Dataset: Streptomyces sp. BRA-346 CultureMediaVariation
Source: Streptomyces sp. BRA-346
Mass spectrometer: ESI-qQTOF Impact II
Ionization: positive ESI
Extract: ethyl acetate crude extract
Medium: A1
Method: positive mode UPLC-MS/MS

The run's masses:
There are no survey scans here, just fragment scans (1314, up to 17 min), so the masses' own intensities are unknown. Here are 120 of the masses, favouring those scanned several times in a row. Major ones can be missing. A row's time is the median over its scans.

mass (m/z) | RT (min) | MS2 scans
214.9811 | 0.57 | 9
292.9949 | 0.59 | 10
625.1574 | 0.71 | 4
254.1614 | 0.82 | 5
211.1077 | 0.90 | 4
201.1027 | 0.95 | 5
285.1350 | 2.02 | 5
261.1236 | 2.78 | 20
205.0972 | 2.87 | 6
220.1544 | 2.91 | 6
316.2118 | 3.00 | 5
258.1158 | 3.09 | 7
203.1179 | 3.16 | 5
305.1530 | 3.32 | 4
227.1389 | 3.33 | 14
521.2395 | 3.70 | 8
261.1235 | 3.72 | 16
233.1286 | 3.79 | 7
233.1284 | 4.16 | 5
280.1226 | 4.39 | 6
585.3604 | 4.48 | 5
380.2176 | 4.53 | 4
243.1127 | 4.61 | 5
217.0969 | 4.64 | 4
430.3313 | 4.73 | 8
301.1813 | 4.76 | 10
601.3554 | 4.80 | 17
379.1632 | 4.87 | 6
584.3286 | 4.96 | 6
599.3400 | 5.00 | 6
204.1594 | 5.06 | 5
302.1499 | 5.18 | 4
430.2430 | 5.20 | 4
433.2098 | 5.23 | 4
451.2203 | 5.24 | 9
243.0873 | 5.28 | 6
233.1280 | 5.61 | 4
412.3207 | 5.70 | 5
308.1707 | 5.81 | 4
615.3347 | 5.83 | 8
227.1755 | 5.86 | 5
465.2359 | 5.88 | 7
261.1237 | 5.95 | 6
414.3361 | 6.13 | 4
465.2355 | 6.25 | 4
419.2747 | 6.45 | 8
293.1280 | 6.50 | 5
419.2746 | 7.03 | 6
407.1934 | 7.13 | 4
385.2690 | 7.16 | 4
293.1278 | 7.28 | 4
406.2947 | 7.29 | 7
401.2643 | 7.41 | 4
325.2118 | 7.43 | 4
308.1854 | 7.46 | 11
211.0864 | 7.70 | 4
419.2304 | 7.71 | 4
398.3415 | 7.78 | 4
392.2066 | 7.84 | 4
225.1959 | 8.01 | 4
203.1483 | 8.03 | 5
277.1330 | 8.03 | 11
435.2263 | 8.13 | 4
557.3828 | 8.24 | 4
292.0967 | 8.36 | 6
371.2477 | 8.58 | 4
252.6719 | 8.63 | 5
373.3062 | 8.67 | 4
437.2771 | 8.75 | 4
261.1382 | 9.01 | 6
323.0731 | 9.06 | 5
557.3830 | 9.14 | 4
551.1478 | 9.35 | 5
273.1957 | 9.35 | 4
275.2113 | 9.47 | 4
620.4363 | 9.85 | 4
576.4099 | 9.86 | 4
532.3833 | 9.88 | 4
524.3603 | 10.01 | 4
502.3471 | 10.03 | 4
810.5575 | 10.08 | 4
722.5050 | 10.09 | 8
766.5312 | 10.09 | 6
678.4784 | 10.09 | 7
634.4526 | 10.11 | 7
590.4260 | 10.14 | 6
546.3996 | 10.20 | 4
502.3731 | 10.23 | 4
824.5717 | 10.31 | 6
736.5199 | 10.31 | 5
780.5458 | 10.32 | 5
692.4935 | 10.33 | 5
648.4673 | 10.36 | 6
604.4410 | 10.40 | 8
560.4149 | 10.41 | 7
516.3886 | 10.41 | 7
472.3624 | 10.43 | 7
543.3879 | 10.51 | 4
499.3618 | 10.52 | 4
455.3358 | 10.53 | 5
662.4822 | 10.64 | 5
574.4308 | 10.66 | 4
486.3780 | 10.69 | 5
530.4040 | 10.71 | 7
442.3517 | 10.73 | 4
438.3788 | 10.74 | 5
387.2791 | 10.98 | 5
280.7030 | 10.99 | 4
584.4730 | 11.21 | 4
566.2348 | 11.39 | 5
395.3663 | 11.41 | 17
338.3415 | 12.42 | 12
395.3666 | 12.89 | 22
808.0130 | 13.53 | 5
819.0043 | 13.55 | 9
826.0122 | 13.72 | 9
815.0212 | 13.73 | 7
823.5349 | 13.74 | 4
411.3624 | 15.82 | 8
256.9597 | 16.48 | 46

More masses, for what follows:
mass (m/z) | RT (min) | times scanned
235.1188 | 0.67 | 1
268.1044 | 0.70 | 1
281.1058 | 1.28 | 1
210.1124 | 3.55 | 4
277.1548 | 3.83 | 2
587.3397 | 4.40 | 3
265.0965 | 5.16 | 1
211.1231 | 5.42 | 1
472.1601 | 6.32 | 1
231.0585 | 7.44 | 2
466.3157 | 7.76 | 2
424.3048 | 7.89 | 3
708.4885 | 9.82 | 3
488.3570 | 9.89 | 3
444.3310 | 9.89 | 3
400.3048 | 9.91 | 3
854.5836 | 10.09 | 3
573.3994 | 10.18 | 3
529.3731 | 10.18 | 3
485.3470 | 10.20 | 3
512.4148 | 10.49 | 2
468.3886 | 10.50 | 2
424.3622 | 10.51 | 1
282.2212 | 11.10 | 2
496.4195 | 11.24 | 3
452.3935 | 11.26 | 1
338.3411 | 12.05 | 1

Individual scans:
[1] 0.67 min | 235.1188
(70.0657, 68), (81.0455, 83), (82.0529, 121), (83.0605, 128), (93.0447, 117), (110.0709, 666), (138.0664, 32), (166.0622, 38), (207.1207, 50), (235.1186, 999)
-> Cyclo(his-pro), C11H14N4O2, [M+H]+, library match (level 2). SMILES O=C1NC(Cc2cnc[nH]2)C(=O)N2CCCC12. (Organic acids and derivatives > Carboxylic acids and derivatives).
Peak assignments: 235.1186 = C11H15N4O2+ precursor; 138.0664 = C6H8N3O+ (loss of C5H7NO); 110.0709 = C5H8N3+; 93.0447 = C5H5N2+; 83.0605 = C4H7N2+; 81.0455 = C4H5N2+; 70.0657 = C4H8N+

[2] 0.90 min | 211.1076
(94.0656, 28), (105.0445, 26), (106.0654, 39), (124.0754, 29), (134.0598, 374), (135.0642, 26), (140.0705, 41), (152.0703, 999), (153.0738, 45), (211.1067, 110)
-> [M+H]+ of C10H14N2O3; best candidate, uncertain: CC(=O)NCc1c(CO)cnc(C)c1O. Estimated probability 0.65. Likely class: Pyridines and derivatives.
Peak assignments: 211.1067 = C10H15N2O3+ precursor; 152.0703 = C8H10NO2+ (loss of C2H5NO); 140.0705 = C7H10NO2+ (loss of C3H5NO); 134.0598 = C8H8NO+ (loss of C2H7NO2)
Ranked candidates for C10H14N2O3 [M+H]+: CC(=O)NCc1c(CO)cnc(C)c1O 0.65; CC(=O)NCc1c(C)cc(C)n(O)c1=O 0.04; CC(=O)OCc1cnc(C)c(O)c1CN 0.04; none of these 0.27

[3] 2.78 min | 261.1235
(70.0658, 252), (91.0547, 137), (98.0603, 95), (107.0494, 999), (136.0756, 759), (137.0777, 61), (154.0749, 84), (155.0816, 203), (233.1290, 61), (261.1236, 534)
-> Putatively cyclo(tyrosyl-prolyl) (C14H16N2O3, [M+H]+): O=C1NC(Cc2ccc(O)cc2)C(=O)N2CCCC12. (Organic acids and derivatives / Carboxylic acids and derivatives).
Peak assignments: 261.1236 = C14H17N2O3+ precursor; 233.1290 = C13H17N2O2+ (loss of CO); 155.0816 = C7H11N2O2+; 136.0756 = C8H10NO+ tyrosine immonium; 107.0494 = C7H7O+ hydroxybenzyl; 98.0603 = C5H8NO+; 91.0547 = C7H7+ benzyl/tropylium; 70.0658 = C4H8N+ pyrrolinium (proline/pyrrolidine immonium)

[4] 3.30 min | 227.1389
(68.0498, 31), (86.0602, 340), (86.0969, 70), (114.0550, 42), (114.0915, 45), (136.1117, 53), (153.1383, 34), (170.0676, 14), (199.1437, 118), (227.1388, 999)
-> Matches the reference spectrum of cyclo(L-Leu-L-4-Hyp). Formula C11H18N2O3, ion [M+H]+, structure CC(C)CC1NC(=O)C2CC(O)CN2C1=O. Isomers are not excluded. Class: Carboxylic acids and derivatives.
Peak assignments: 227.1388 = C11H19N2O3+ precursor; 199.1437 = C10H19N2O2+ (loss of CO); 153.1383 = C9H17N2+ (loss of C2H2O3); 136.1117 = C9H14N+ (loss of C2H5NO3); 114.0915 = C6H12NO+; 114.0550 = C5H8NO2+; 86.0969 = C5H12N+; 86.0602 = C4H8NO+; 68.0498 = C4H6N+

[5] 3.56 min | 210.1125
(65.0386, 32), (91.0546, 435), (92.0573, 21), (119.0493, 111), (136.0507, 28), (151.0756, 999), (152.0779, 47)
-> Level 2: C11H15NO3 | [M+H]+ | C(Cc1ccc(O)c(OC)c1)NC(C)=O Regioisomers cannot be ruled out by MS2.
Peak assignments: 151.0756 = C9H11O2+ (loss of C2H5NO); 119.0493 = C8H7O+ (loss of C3H9NO2); 91.0546 = C7H7+ benzyl/tropylium

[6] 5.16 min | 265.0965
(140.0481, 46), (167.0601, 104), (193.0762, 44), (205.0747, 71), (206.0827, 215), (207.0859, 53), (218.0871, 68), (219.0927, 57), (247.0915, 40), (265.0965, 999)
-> [M+H]+ of C16H12N2O2, probably Perlolyrine, OCc1ccc(-c2nccc3c2[nH]c2ccccc23)o1. Estimated probability 0.76.
Peak assignments: 265.0965 = C16H13N2O2+ precursor; 219.0927 = C15H11N2+ (loss of CH2O2); 206.0827 = C14H10N2+•; 193.0762 = C13H9N2+ (loss of C3H4O2); 167.0601 = C11H7N2+ (loss of C5H6O2)
Ranked candidates for C16H12N2O2 [M+H]+: Perlolyrine, OCc1ccc(-c2nccc3c2[nH]c2ccccc23)o1 0.76; [2-(9H-pyrido[3,4-b]indol-1-yl)furan-3-yl]methanol, OCc1ccoc1-c1nccc2c1[nH]c1ccccc12 0.03; none of these 0.21

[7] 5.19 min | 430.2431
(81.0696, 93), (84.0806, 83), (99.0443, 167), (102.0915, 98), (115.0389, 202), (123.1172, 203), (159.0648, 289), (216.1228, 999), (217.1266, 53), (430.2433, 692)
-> [M+H]+ of C21H35NO8, probably COC(=O)CCC(=O)OCCN1C(C)(C)CC(OC(=O)CCC(=O)OC)CC1(C)C. Estimated probability 0.78. Likely class: Carboxylic acids and derivatives.
Peak assignments: 430.2433 = C21H36NO8+ precursor; 216.1228 = C10H18NO4+; 159.0648 = C7H11O4+; 123.1172 = C9H15+; 115.0389 = C5H7O3+; 102.0915 = C5H12NO+; 99.0443 = C5H7O2+; 84.0806 = C5H10N+ tetrahydropyridinium (piperidine type); 81.0696 = C6H9+
Ranked candidates for C21H35NO8 [M+H]+: COC(=O)CCC(=O)OCCN1C(C)(C)CC(OC(=O)CCC(=O)OC)CC1(C)C 0.78; none of these 0.22

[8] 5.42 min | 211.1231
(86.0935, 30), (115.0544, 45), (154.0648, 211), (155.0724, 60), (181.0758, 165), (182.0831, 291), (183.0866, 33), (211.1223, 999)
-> [M+H]+ of C14H14N2; best candidate, uncertain: 1-propyl-9H-pyrido[3,4-b]indole, CCCc1nccc2c1[nH]c1ccccc12. Estimated probability 0.67.
Peak assignments: 211.1223 = C14H15N2+ precursor; 182.0831 = C12H10N2+•; 181.0758 = C12H9N2+ (loss of C2H6); 155.0724 = C11H9N+•; 154.0648 = C11H8N+ (loss of C3H7N); 115.0544 = C9H7+ (loss of C5H8N2)
Ranked candidates for C14H14N2 [M+H]+: 1-propyl-9H-pyrido[3,4-b]indole, CCCc1nccc2c1[nH]c1ccccc12 0.67; none of these 0.33

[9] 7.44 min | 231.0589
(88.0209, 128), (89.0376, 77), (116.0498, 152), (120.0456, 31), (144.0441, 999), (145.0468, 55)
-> [M+H]+ of C12H10N2OS; best candidate, uncertain: 3-(4,5-dihydro-1,3-thiazole-2-carbonyl)-1H-indole, O=C(C1=NCCS1)c1c[nH]c2ccccc12. Estimated probability 0.56. Likely class: Indoles and derivatives.
Peak assignments: 144.0441 = C9H6NO+ (loss of C3H5NS); 116.0498 = C8H6N+; 88.0209 = C3H6NS+
Ranked candidates for C12H10N2OS [M+H]+: 3-(4,5-dihydro-1,3-thiazole-2-carbonyl)-1H-indole, O=C(C1=NCCS1)c1c[nH]c2ccccc12 0.56; none of these 0.44

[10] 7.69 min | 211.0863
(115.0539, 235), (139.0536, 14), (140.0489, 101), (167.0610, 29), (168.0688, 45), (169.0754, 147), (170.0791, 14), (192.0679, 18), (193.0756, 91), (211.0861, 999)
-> [M+H]+ of C13H10N2O; a weak lead is 1-acetyl beta carboline, CC(=O)c1nccc2c1[nH]c1ccccc12 or something close to it. Estimated probability 0.58.
Peak assignments: 211.0861 = C13H11N2O+ precursor; 193.0756 = C13H9N2+ (loss of H2O); 169.0754 = C11H9N2+ (loss of C2H2O); 168.0688 = C11H8N2+•; 167.0610 = C11H7N2+ (loss of C2H4O); 140.0489 = C10H6N+ (loss of C3H5NO); 139.0536 = C11H7+ (loss of C2H4N2O); 115.0539 = C9H7+ (loss of C4H4N2O)
Ranked candidates for C13H10N2O [M+H]+: 1-acetyl beta carboline, CC(=O)c1nccc2c1[nH]c1ccccc12 0.48; 1-(1H-perimidin-2-yl)ethanone, CC(=O)C1=Nc2cccc3cccc(c23)N1 0.06; 1-(9H-pyrido[3,4-b]indol-4-yl)ethanone, CC(=O)c1cncc2[nH]c3ccccc3c12 0.03; none of these 0.43

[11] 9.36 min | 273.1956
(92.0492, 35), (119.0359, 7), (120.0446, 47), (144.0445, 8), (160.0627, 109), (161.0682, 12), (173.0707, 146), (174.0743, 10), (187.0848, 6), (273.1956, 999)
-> [M+H]+ of C17H24N2O, probably 2-nonyl-3H-quinazolin-4-one, CCCCCCCCCc1nc2ccccc2c(=O)[nH]1. Estimated probability 0.72. Likely class: Diazanaphthalenes.
Peak assignments: 273.1956 = C17H25N2O+ precursor; 173.0707 = C10H9N2O+; 160.0627 = C9H8N2O+•; 144.0445 = C9H6NO+; 120.0446 = C7H6NO+; 92.0492 = C6H6N+
Ranked candidates for C17H24N2O [M+H]+: 2-nonyl-3H-quinazolin-4-one, CCCCCCCCCc1nc2ccccc2c(=O)[nH]1 0.72; none of these 0.28

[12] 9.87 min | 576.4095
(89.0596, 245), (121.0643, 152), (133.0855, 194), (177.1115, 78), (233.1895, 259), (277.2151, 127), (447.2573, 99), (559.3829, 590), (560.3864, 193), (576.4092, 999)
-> [M+NH4]+ of C30H54O9, probably Anapoe-X-114, CC(C)(C)CC(C)(C)c1ccc(OCCOCCOCCOCCOCCOCCOCCOCCO)cc1. Estimated probability 0.75. Likely class: Benzene and substituted derivatives.
Peak assignments: 576.4092 = C30H58NO9+ precursor; 559.3829 = C30H55O9+ (loss of NH3); 447.2573 = C22H39O9+; 277.2151 = C18H29O2+; 233.1895 = C16H25O+; 177.1115 = C8H17O4+; 133.0855 = C6H13O3+; 121.0643 = C8H9O+; 89.0596 = C4H9O2+
Ranked candidates for C30H54O9 [M+NH4]+: Anapoe-X-114, CC(C)(C)CC(C)(C)c1ccc(OCCOCCOCCOCCOCCOCCOCCOCCO)cc1 0.75; CCCCCCCCc1ccc(OCCOCCOCCOCCOCCOCCOCCOCCO)cc1 0.04; none of these 0.21

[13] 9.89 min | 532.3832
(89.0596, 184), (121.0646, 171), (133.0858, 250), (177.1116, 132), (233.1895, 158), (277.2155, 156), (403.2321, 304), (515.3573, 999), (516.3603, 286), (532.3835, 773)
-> [M+NH4]+ of C28H50O8, probably CC(C)(C)CC(C)(C)c1ccc(OCCOCCOCCOCCOCCOCCOCCO)cc1. Estimated probability 0.76. Likely class: Benzene and substituted derivatives.
Peak assignments: 532.3835 = C28H54NO8+ precursor; 515.3573 = C28H51O8+ (loss of NH3); 403.2321 = C20H35O8+; 277.2155 = C18H29O2+; 233.1895 = C16H25O+; 121.0646 = C8H9O+
Ranked candidates for C28H50O8 [M+NH4]+: CC(C)(C)CC(C)(C)c1ccc(OCCOCCOCCOCCOCCOCCOCCO)cc1 0.76; CCCCCC(C)(C)c1ccc(OCCOCCOCCOCCOCCOCCOCCO)cc1 0.04; none of these 0.20

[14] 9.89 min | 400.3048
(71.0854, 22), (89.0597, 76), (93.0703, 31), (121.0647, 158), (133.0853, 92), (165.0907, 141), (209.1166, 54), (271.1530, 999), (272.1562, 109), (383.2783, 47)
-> [M+NH4]+ of C22H38O5, probably Triton X-45(n=4), CC(C)(C)CC(C)(C)c1ccc(OCCOCCOCCOCCO)cc1. Estimated probability 0.78. Likely class: Benzene and substituted derivatives.
Peak assignments: 383.2783 = C22H39O5+ (loss of NH3); 271.1530 = C14H23O5+; 209.1166 = C12H17O3+; 165.0907 = C10H13O2+; 121.0647 = C8H9O+
Ranked candidates for C22H38O5 [M+NH4]+: Triton X-45(n=4), CC(C)(C)CC(C)(C)c1ccc(OCCOCCOCCOCCO)cc1 0.78; none of these 0.22

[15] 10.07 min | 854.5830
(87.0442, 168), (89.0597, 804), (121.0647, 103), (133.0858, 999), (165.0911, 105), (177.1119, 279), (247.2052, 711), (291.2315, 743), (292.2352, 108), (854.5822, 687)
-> [M+NH4]+ of C43H80O15; a weak lead is CCCCCCCCCc1ccc(OCCOCCOCCOCCOCCOCCOCCOCCOCCOCCOCCOCCOCCOCCO)cc1 or something close to it. Estimated probability 0.51.
Peak assignments: 854.5822 = C43H84NO15+ precursor; 291.2315 = C19H31O2+; 247.2052 = C17H27O+; 177.1119 = C8H17O4+; 165.0911 = C10H13O2+; 133.0858 = C6H13O3+; 121.0647 = C8H9O+; 89.0597 = C4H9O2+; 87.0442 = C4H7O2+
Ranked candidates for C43H80O15 [M+NH4]+: CCCCCCCCCc1ccc(OCCOCCOCCOCCOCCOCCOCCOCCOCCOCCOCCOCCOCCOCCO)cc1 0.41; CCCCCCC(C)(C)c1ccc(OCCOCCOCCOCCOCCOCCOCCOCCOCCOCCOCCOCCOCCOCCO)cc1 0.19; none of these 0.40

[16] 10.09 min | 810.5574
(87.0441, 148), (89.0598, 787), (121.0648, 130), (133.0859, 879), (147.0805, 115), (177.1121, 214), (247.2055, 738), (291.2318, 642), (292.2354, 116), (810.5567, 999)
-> [M+NH4]+ of C41H76O14; a weak lead is CCCCCCCCCc1ccc(OCCOCCOCCOCCOCCOCCOCCOCCOCCOCCOCCOCCOCCO)cc1 or something close to it. Estimated probability 0.52.
Peak assignments: 810.5567 = C41H80NO14+ precursor; 291.2318 = C19H31O2+; 247.2055 = C17H27O+; 177.1121 = C8H17O4+; 147.0805 = C10H11O+; 133.0859 = C6H13O3+; 121.0648 = C8H9O+; 89.0598 = C4H9O2+; 87.0441 = C4H7O2+
Ranked candidates for C41H76O14 [M+NH4]+: CCCCCCCCCc1ccc(OCCOCCOCCOCCOCCOCCOCCOCCOCCOCCOCCOCCOCCO)cc1 0.23; CCCCCCC(C)(C)c1ccc(OCCOCCOCCOCCOCCOCCOCCOCCOCCOCCOCCOCCOCCO)cc1 0.05; CCC(C)CCC(CC)c1ccc(OCCOCCOCCOCCOCCOCCOCCOCCOCCOCCOCCOCCOCCO)cc1 0.05; CCCCCC(C)(CC)c1ccc(OCCOCCOCCOCCOCCOCCOCCOCCOCCOCCOCCOCCOCCO)cc1 0.03; none of these 0.64

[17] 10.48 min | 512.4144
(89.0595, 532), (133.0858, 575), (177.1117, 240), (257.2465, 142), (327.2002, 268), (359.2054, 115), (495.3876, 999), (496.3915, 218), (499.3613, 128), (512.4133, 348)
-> [M+NH4]+ of C26H54O8; a weak lead is Dodecylheptaglycol, CCCCCCCCCCCCOCCOCCOCCOCCOCCOCCOCCO or something close to it. Estimated probability 0.66. Likely class: Organooxygen compounds.
Peak assignments: 512.4133 = C26H58NO8+ precursor; 495.3876 = C26H55O8+ (loss of NH3); 327.2002 = C14H31O8+; 257.2465 = C16H33O2+; 177.1117 = C8H17O4+; 133.0858 = C6H13O3+; 89.0595 = C4H9O2+

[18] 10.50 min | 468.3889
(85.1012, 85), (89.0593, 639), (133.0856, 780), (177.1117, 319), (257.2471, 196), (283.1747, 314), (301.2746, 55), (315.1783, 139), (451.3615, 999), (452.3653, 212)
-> [M+NH4]+ of C24H50O7; a weak lead is Hexaethylene glycol monododecyl ether, CCCCCCCCCCCCOCCOCCOCCOCCOCCOCCO or something close to it. Estimated probability 0.69. Likely class: Organooxygen compounds.
Peak assignments: 451.3615 = C24H51O7+ (loss of NH3); 283.1747 = C12H27O7+; 257.2471 = C16H33O2+; 85.1012 = C6H13+

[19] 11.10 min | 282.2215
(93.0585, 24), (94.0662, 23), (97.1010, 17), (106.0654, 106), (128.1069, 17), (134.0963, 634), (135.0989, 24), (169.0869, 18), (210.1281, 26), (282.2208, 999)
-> [M+H]+ of C20H27N; best candidate, uncertain: N-phenyl-4-(2,4,4-trimethylpentan-2-yl)aniline, CC(C)(C)CC(C)(C)c1ccc(Nc2ccccc2)cc1. Estimated probability 0.56. Likely class: Benzene and substituted derivatives.
Peak assignments: 282.2208 = C20H28N+ precursor; 210.1281 = C15H16N+ (loss of C5H12); 134.0963 = C9H12N+; 106.0654 = C7H8N+
Ranked candidates for C20H27N [M+H]+: N-phenyl-4-(2,4,4-trimethylpentan-2-yl)aniline, CC(C)(C)CC(C)(C)c1ccc(Nc2ccccc2)cc1 0.56; DBDPA, CC(C)(C)c1ccc(Nc2ccc(C(C)(C)C)cc2)cc1 0.10; 4-(2-methylheptan-2-yl)-N-phenylaniline, CCCCCC(C)(C)c1ccc(Nc2ccccc2)cc1 0.06; none of these 0.28

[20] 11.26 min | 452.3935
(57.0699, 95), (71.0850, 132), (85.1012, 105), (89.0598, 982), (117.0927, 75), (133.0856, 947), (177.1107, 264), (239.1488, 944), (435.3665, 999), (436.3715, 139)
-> Likely CCCCCCCCCCCCCCOCCOCCOCCOCCOCCO or a close isomer (C24H50O6, [M+NH4]+). Estimated probability 0.73. Likely class: Organooxygen compounds.
Peak assignments: 435.3665 = C24H51O6+ (loss of NH3); 239.1488 = C10H23O6+; 85.1012 = C6H13+; 71.0850 = C5H11+; 57.0699 = C4H9+

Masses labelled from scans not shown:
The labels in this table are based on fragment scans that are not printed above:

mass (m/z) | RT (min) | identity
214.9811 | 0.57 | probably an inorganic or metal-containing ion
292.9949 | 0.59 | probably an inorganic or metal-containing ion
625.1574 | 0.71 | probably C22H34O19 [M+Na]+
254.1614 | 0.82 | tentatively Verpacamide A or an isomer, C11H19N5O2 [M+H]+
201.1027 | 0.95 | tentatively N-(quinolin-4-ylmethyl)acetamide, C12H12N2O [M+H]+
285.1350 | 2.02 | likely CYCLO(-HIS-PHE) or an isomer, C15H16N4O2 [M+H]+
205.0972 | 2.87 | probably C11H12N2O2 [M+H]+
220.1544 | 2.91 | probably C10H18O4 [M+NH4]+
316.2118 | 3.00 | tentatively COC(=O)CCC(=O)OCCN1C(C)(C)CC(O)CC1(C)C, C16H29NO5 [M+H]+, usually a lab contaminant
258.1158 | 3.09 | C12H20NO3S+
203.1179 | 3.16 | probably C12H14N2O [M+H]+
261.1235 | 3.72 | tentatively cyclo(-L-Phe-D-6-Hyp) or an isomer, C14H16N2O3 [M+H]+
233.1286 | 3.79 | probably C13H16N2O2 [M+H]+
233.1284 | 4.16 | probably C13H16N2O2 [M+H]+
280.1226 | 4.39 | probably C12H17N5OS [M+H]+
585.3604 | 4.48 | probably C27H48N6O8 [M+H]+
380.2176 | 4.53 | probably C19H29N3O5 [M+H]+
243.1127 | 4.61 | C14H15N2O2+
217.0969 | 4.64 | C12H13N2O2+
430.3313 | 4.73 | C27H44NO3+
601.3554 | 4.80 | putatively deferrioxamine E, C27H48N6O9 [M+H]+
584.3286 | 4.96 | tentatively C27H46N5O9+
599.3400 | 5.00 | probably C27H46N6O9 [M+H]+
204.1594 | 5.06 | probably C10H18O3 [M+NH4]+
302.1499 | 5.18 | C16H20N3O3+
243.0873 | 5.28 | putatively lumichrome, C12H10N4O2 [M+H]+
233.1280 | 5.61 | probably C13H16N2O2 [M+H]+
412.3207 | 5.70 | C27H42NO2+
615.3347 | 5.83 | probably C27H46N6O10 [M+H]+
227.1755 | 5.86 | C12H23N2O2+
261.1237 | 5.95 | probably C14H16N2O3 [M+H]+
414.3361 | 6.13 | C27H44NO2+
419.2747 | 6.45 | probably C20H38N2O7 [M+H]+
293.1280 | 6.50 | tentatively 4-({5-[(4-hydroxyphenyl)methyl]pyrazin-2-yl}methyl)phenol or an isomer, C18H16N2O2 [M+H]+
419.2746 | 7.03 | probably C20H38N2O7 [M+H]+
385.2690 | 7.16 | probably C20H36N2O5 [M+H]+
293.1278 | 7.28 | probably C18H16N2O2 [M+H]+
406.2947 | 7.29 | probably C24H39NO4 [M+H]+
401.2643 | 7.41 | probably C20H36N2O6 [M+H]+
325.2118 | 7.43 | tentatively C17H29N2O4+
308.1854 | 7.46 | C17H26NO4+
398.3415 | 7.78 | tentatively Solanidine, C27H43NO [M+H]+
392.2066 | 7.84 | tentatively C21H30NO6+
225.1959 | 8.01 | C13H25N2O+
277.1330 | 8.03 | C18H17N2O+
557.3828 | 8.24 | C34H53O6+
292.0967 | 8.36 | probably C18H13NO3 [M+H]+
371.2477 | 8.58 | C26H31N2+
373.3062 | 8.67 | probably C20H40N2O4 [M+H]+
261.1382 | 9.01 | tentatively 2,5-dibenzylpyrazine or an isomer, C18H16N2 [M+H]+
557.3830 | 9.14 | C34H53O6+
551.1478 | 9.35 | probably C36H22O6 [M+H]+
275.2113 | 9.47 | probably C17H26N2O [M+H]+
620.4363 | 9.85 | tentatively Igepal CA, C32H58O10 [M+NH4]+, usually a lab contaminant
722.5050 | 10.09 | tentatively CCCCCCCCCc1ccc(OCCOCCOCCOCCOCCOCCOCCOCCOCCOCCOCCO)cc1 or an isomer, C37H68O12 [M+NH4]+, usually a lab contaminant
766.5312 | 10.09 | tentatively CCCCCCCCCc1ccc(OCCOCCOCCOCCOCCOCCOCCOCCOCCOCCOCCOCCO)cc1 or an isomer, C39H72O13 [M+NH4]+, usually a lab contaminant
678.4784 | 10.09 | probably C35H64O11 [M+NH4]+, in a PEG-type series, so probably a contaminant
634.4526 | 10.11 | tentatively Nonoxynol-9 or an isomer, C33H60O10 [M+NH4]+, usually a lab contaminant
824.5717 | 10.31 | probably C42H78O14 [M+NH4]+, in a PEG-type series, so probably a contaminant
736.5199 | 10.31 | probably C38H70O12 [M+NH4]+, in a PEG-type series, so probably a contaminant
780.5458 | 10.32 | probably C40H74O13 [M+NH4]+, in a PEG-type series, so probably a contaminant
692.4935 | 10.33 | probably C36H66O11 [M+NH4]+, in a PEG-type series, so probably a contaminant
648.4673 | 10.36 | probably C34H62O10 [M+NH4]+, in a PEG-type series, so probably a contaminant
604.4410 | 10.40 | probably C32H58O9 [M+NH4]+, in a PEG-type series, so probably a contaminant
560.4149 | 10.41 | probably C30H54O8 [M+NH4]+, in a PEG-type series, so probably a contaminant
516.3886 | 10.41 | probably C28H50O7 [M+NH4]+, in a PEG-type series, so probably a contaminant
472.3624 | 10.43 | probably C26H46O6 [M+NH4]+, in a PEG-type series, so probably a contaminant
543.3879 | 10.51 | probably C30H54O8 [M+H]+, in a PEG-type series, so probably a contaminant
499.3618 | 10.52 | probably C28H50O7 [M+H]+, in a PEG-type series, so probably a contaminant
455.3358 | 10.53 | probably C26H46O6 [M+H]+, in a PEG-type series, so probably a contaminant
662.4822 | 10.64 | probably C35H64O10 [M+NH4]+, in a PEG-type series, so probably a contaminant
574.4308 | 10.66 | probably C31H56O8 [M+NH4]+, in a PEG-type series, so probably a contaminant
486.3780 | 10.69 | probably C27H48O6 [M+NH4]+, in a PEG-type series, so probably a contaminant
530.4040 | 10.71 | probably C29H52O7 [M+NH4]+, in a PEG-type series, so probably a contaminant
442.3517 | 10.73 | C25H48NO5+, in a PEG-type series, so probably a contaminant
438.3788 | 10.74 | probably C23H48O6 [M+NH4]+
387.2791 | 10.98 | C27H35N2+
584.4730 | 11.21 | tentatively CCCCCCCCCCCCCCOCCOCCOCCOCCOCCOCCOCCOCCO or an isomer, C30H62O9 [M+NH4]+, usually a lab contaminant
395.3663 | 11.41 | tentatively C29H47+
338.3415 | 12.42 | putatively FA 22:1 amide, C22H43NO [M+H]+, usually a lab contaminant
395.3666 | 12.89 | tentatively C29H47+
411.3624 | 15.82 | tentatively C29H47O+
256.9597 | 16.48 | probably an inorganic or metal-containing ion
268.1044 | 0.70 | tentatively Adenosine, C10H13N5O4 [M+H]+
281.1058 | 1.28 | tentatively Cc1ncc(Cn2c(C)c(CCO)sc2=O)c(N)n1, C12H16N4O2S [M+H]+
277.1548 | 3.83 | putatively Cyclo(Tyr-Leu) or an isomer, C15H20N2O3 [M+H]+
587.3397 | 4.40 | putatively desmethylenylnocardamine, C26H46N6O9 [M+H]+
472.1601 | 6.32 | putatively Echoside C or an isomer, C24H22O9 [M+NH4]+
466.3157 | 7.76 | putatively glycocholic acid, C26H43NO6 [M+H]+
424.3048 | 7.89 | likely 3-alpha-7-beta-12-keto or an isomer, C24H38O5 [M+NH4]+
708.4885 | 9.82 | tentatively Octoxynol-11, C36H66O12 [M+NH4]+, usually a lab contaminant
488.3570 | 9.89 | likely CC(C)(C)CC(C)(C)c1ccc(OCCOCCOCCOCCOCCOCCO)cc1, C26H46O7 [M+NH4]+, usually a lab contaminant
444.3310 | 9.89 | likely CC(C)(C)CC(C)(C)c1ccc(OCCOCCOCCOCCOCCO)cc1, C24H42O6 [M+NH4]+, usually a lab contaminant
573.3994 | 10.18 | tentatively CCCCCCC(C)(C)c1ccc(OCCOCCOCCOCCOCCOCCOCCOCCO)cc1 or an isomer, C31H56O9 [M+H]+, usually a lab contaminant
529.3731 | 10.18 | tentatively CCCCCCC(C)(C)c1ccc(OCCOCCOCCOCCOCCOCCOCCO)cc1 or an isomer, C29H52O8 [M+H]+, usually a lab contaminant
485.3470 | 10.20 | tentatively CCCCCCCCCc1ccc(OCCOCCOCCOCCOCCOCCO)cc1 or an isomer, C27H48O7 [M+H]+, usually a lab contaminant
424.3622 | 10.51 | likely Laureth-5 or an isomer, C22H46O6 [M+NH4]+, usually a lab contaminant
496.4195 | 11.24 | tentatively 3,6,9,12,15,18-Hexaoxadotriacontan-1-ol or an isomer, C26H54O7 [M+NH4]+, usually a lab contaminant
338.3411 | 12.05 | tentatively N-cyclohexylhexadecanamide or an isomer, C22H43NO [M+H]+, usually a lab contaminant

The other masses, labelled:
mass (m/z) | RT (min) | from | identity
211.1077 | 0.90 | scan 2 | tentatively CC(=O)NCc1c(CO)cnc(C)c1O, C10H14N2O3 [M+H]+
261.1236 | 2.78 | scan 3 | putatively cyclo(tyrosyl-prolyl), C14H16N2O3 [M+H]+
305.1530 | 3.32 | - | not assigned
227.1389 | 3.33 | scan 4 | putatively cyclo(L-Leu-L-4-Hyp) or an isomer, C11H18N2O3 [M+H]+
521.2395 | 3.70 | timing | probably [2M+H]+ of the molecule that gives 261.1235 (tentatively cyclo(-L-Phe-D-6-Hyp) or an isomer)
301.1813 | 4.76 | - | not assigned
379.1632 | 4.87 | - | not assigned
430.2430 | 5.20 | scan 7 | likely COC(=O)CCC(=O)OCCN1C(C)(C)CC(OC(=O)CCC(=O)OC)CC1(C)C, C21H35NO8 [M+H]+, usually a lab contaminant
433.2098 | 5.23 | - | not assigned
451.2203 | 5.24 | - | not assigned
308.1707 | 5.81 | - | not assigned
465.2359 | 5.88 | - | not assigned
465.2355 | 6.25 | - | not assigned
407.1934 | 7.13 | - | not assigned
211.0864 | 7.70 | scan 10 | tentatively 1-acetyl beta carboline or an isomer, C13H10N2O [M+H]+
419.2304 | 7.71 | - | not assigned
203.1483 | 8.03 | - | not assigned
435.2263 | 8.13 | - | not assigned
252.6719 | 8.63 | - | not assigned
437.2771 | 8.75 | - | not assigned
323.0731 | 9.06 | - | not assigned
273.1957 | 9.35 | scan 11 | likely 2-nonyl-3H-quinazolin-4-one, C17H24N2O [M+H]+
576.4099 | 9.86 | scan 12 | likely Anapoe-X-114, C30H54O9 [M+NH4]+, usually a lab contaminant
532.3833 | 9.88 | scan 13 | likely CC(C)(C)CC(C)(C)c1ccc(OCCOCCOCCOCCOCCOCCOCCO)cc1, C28H50O8 [M+NH4]+, usually a lab contaminant
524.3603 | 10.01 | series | likely a PEG-type polymer or detergent, in a series with steps of C2H4O
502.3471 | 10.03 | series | likely a PEG-type polymer or detergent, in a series with steps of C2H4O
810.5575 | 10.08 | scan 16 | tentatively CCCCCCCCCc1ccc(OCCOCCOCCOCCOCCOCCOCCOCCOCCOCCOCCOCCOCCO)cc1 or an isomer, C41H76O14 [M+NH4]+, usually a lab contaminant
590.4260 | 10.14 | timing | probably [M+NH4]+ of the molecule that gives 573.3994 (C31H56O9), usually a lab contaminant
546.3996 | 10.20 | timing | probably [M+NH4]+ of the molecule that gives 529.3731 (C29H52O8), usually a lab contaminant
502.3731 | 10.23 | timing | probably [M+NH4]+ of the molecule that gives 485.3470 (tentatively CCCCCCCCCc1ccc(OCCOCCOCCOCCOCCOCCO)cc1 or an isomer), usually a lab contaminant
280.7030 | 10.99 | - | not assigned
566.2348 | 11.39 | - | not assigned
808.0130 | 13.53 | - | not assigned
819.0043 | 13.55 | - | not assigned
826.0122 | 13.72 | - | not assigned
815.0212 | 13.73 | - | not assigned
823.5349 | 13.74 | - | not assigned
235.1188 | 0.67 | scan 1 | putatively Cyclo(his-pro), C11H14N4O2 [M+H]+
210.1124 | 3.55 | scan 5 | putatively COc1cc(CCNC(C)=O)ccc1O, C11H15NO3 [M+H]+
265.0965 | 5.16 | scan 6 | likely Perlolyrine, C16H12N2O2 [M+H]+
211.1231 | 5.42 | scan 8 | tentatively 1-propyl-9H-pyrido[3,4-b]indole, C14H14N2 [M+H]+
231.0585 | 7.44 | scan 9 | tentatively 3-(4,5-dihydro-1,3-thiazole-2-carbonyl)-1H-indole, C12H10N2OS [M+H]+
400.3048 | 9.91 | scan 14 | likely Triton X-45(n=4), C22H38O5 [M+NH4]+, usually a lab contaminant
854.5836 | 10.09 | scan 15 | tentatively CCCCCCCCCc1ccc(OCCOCCOCCOCCOCCOCCOCCOCCOCCOCCOCCOCCOCCOCCO)cc1 or an isomer, C43H80O15 [M+NH4]+, usually a lab contaminant
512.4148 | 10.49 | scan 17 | tentatively Dodecylheptaglycol or an isomer, C26H54O8 [M+NH4]+, usually a lab contaminant
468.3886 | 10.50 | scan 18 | tentatively Hexaethylene glycol monododecyl ether or an isomer, C24H50O7 [M+NH4]+, usually a lab contaminant
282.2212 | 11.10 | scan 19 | tentatively N-phenyl-4-(2,4,4-trimethylpentan-2-yl)aniline, C20H27N [M+H]+, usually a lab contaminant
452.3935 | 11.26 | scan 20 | likely CCCCCCCCCCCCCCOCCOCCOCCOCCOCCO or an isomer, C24H50O6 [M+NH4]+, usually a lab contaminant

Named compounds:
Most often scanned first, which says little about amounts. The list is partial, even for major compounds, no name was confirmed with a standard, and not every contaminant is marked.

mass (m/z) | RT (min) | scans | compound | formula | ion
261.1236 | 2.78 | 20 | putatively cyclo(tyrosyl-prolyl) | C14H16N2O3 | [M+H]+
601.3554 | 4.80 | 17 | putatively deferrioxamine E | C27H48N6O9 | [M+H]+
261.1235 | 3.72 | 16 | tentatively cyclo(-L-Phe-D-6-Hyp) or an isomer | C14H16N2O3 | [M+H]+
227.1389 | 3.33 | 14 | putatively cyclo(L-Leu-L-4-Hyp) or an isomer | C11H18N2O3 | [M+H]+
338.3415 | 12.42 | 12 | putatively FA 22:1 amide, usually a lab contaminant | C22H43NO | [M+H]+
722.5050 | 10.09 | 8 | tentatively CCCCCCCCCc1ccc(OCCOCCOCCOCCOCCOCCOCCOCCOCCOCCOCCO)cc1 or an isomer, usually a lab contaminant | C37H68O12 | [M+NH4]+
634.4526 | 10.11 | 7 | tentatively Nonoxynol-9 or an isomer, usually a lab contaminant | C33H60O10 | [M+NH4]+
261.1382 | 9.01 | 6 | tentatively 2,5-dibenzylpyrazine or an isomer | C18H16N2 | [M+H]+
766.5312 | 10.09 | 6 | tentatively CCCCCCCCCc1ccc(OCCOCCOCCOCCOCCOCCOCCOCCOCCOCCOCCOCCO)cc1 or an isomer, usually a lab contaminant | C39H72O13 | [M+NH4]+
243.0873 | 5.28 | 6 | putatively lumichrome | C12H10N4O2 | [M+H]+
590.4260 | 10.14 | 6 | tentatively CCCCCCC(C)(C)c1ccc(OCCOCCOCCOCCOCCOCCOCCOCCO)cc1 or an isomer, usually a lab contaminant | C31H56O9 | probably [M+NH4]+
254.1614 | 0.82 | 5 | tentatively Verpacamide A or an isomer | C11H19N5O2 | [M+H]+
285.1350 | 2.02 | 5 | likely CYCLO(-HIS-PHE) or an isomer | C15H16N4O2 | [M+H]+
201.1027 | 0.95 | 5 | tentatively N-(quinolin-4-ylmethyl)acetamide | C12H12N2O | [M+H]+
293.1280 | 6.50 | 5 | tentatively 4-({5-[(4-hydroxyphenyl)methyl]pyrazin-2-yl}methyl)phenol or an isomer | C18H16N2O2 | [M+H]+
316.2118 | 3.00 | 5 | tentatively COC(=O)CCC(=O)OCCN1C(C)(C)CC(O)CC1(C)C, usually a lab contaminant | C16H29NO5 | [M+H]+
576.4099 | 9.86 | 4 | likely Anapoe-X-114, usually a lab contaminant | C30H54O9 | [M+NH4]+
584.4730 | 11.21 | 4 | tentatively CCCCCCCCCCCCCCOCCOCCOCCOCCOCCOCCOCCOCCO or an isomer, usually a lab contaminant | C30H62O9 | [M+NH4]+
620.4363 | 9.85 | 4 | tentatively Igepal CA, usually a lab contaminant | C32H58O10 | [M+NH4]+
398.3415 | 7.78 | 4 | tentatively Solanidine | C27H43NO | [M+H]+
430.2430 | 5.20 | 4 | likely COC(=O)CCC(=O)OCCN1C(C)(C)CC(OC(=O)CCC(=O)OC)CC1(C)C, usually a lab contaminant | C21H35NO8 | [M+H]+
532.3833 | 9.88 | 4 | likely CC(C)(C)CC(C)(C)c1ccc(OCCOCCOCCOCCOCCOCCOCCO)cc1, usually a lab contaminant | C28H50O8 | [M+NH4]+
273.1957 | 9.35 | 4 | likely 2-nonyl-3H-quinazolin-4-one | C17H24N2O | [M+H]+
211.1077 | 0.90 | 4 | tentatively CC(=O)NCc1c(CO)cnc(C)c1O | C10H14N2O3 | [M+H]+
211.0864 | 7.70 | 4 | tentatively 1-acetyl beta carboline or an isomer | C13H10N2O | [M+H]+
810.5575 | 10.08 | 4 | tentatively CCCCCCCCCc1ccc(OCCOCCOCCOCCOCCOCCOCCOCCOCCOCCOCCOCCOCCO)cc1 or an isomer, usually a lab contaminant | C41H76O14 | [M+NH4]+
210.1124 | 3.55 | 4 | putatively COc1cc(CCNC(C)=O)ccc1O | C11H15NO3 | [M+H]+
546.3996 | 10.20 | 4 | tentatively CCCCCCC(C)(C)c1ccc(OCCOCCOCCOCCOCCOCCOCCO)cc1 or an isomer, usually a lab contaminant | C29H52O8 | probably [M+NH4]+
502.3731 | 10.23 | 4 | tentatively CCCCCCCCCc1ccc(OCCOCCOCCOCCOCCOCCO)cc1 or an isomer, usually a lab contaminant | C27H48O7 | probably [M+NH4]+
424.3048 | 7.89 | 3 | likely 3-alpha-7-beta-12-keto or an isomer | C24H38O5 | [M+NH4]+
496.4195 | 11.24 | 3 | tentatively 3,6,9,12,15,18-Hexaoxadotriacontan-1-ol or an isomer, usually a lab contaminant | C26H54O7 | [M+NH4]+
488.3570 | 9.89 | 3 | likely CC(C)(C)CC(C)(C)c1ccc(OCCOCCOCCOCCOCCOCCO)cc1, usually a lab contaminant | C26H46O7 | [M+NH4]+
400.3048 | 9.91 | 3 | likely Triton X-45(n=4), usually a lab contaminant | C22H38O5 | [M+NH4]+
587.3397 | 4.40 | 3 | putatively desmethylenylnocardamine | C26H46N6O9 | [M+H]+
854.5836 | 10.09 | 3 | tentatively CCCCCCCCCc1ccc(OCCOCCOCCOCCOCCOCCOCCOCCOCCOCCOCCOCCOCCOCCO)cc1 or an isomer, usually a lab contaminant | C43H80O15 | [M+NH4]+
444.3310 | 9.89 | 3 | likely CC(C)(C)CC(C)(C)c1ccc(OCCOCCOCCOCCOCCO)cc1, usually a lab contaminant | C24H42O6 | [M+NH4]+
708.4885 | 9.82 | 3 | tentatively Octoxynol-11, usually a lab contaminant | C36H66O12 | [M+NH4]+
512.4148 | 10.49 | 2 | tentatively Dodecylheptaglycol or an isomer, usually a lab contaminant | C26H54O8 | [M+NH4]+
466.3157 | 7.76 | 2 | putatively glycocholic acid | C26H43NO6 | [M+H]+
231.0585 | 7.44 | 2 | tentatively 3-(4,5-dihydro-1,3-thiazole-2-carbonyl)-1H-indole | C12H10N2OS | [M+H]+
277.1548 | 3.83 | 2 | putatively Cyclo(Tyr-Leu) or an isomer | C15H20N2O3 | [M+H]+
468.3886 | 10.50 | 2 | tentatively Hexaethylene glycol monododecyl ether or an isomer, usually a lab contaminant | C24H50O7 | [M+NH4]+
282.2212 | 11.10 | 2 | tentatively N-phenyl-4-(2,4,4-trimethylpentan-2-yl)aniline, usually a lab contaminant | C20H27N | [M+H]+
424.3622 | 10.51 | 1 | likely Laureth-5 or an isomer, usually a lab contaminant | C22H46O6 | [M+NH4]+
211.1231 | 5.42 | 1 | tentatively 1-propyl-9H-pyrido[3,4-b]indole | C14H14N2 | [M+H]+
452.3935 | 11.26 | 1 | likely CCCCCCCCCCCCCCOCCOCCOCCOCCOCCO or an isomer, usually a lab contaminant | C24H50O6 | [M+NH4]+
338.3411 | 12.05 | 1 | tentatively N-cyclohexylhexadecanamide or an isomer, usually a lab contaminant | C22H43NO | [M+H]+
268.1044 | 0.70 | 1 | tentatively Adenosine | C10H13N5O4 | [M+H]+
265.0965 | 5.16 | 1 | likely Perlolyrine | C16H12N2O2 | [M+H]+
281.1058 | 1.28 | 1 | tentatively Cc1ncc(Cn2c(C)c(CCO)sc2=O)c(N)n1 | C12H16N4O2S | [M+H]+
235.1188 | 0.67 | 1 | putatively Cyclo(his-pro) | C11H14N4O2 | [M+H]+
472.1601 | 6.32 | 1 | putatively Echoside C or an isomer | C24H22O9 | [M+NH4]+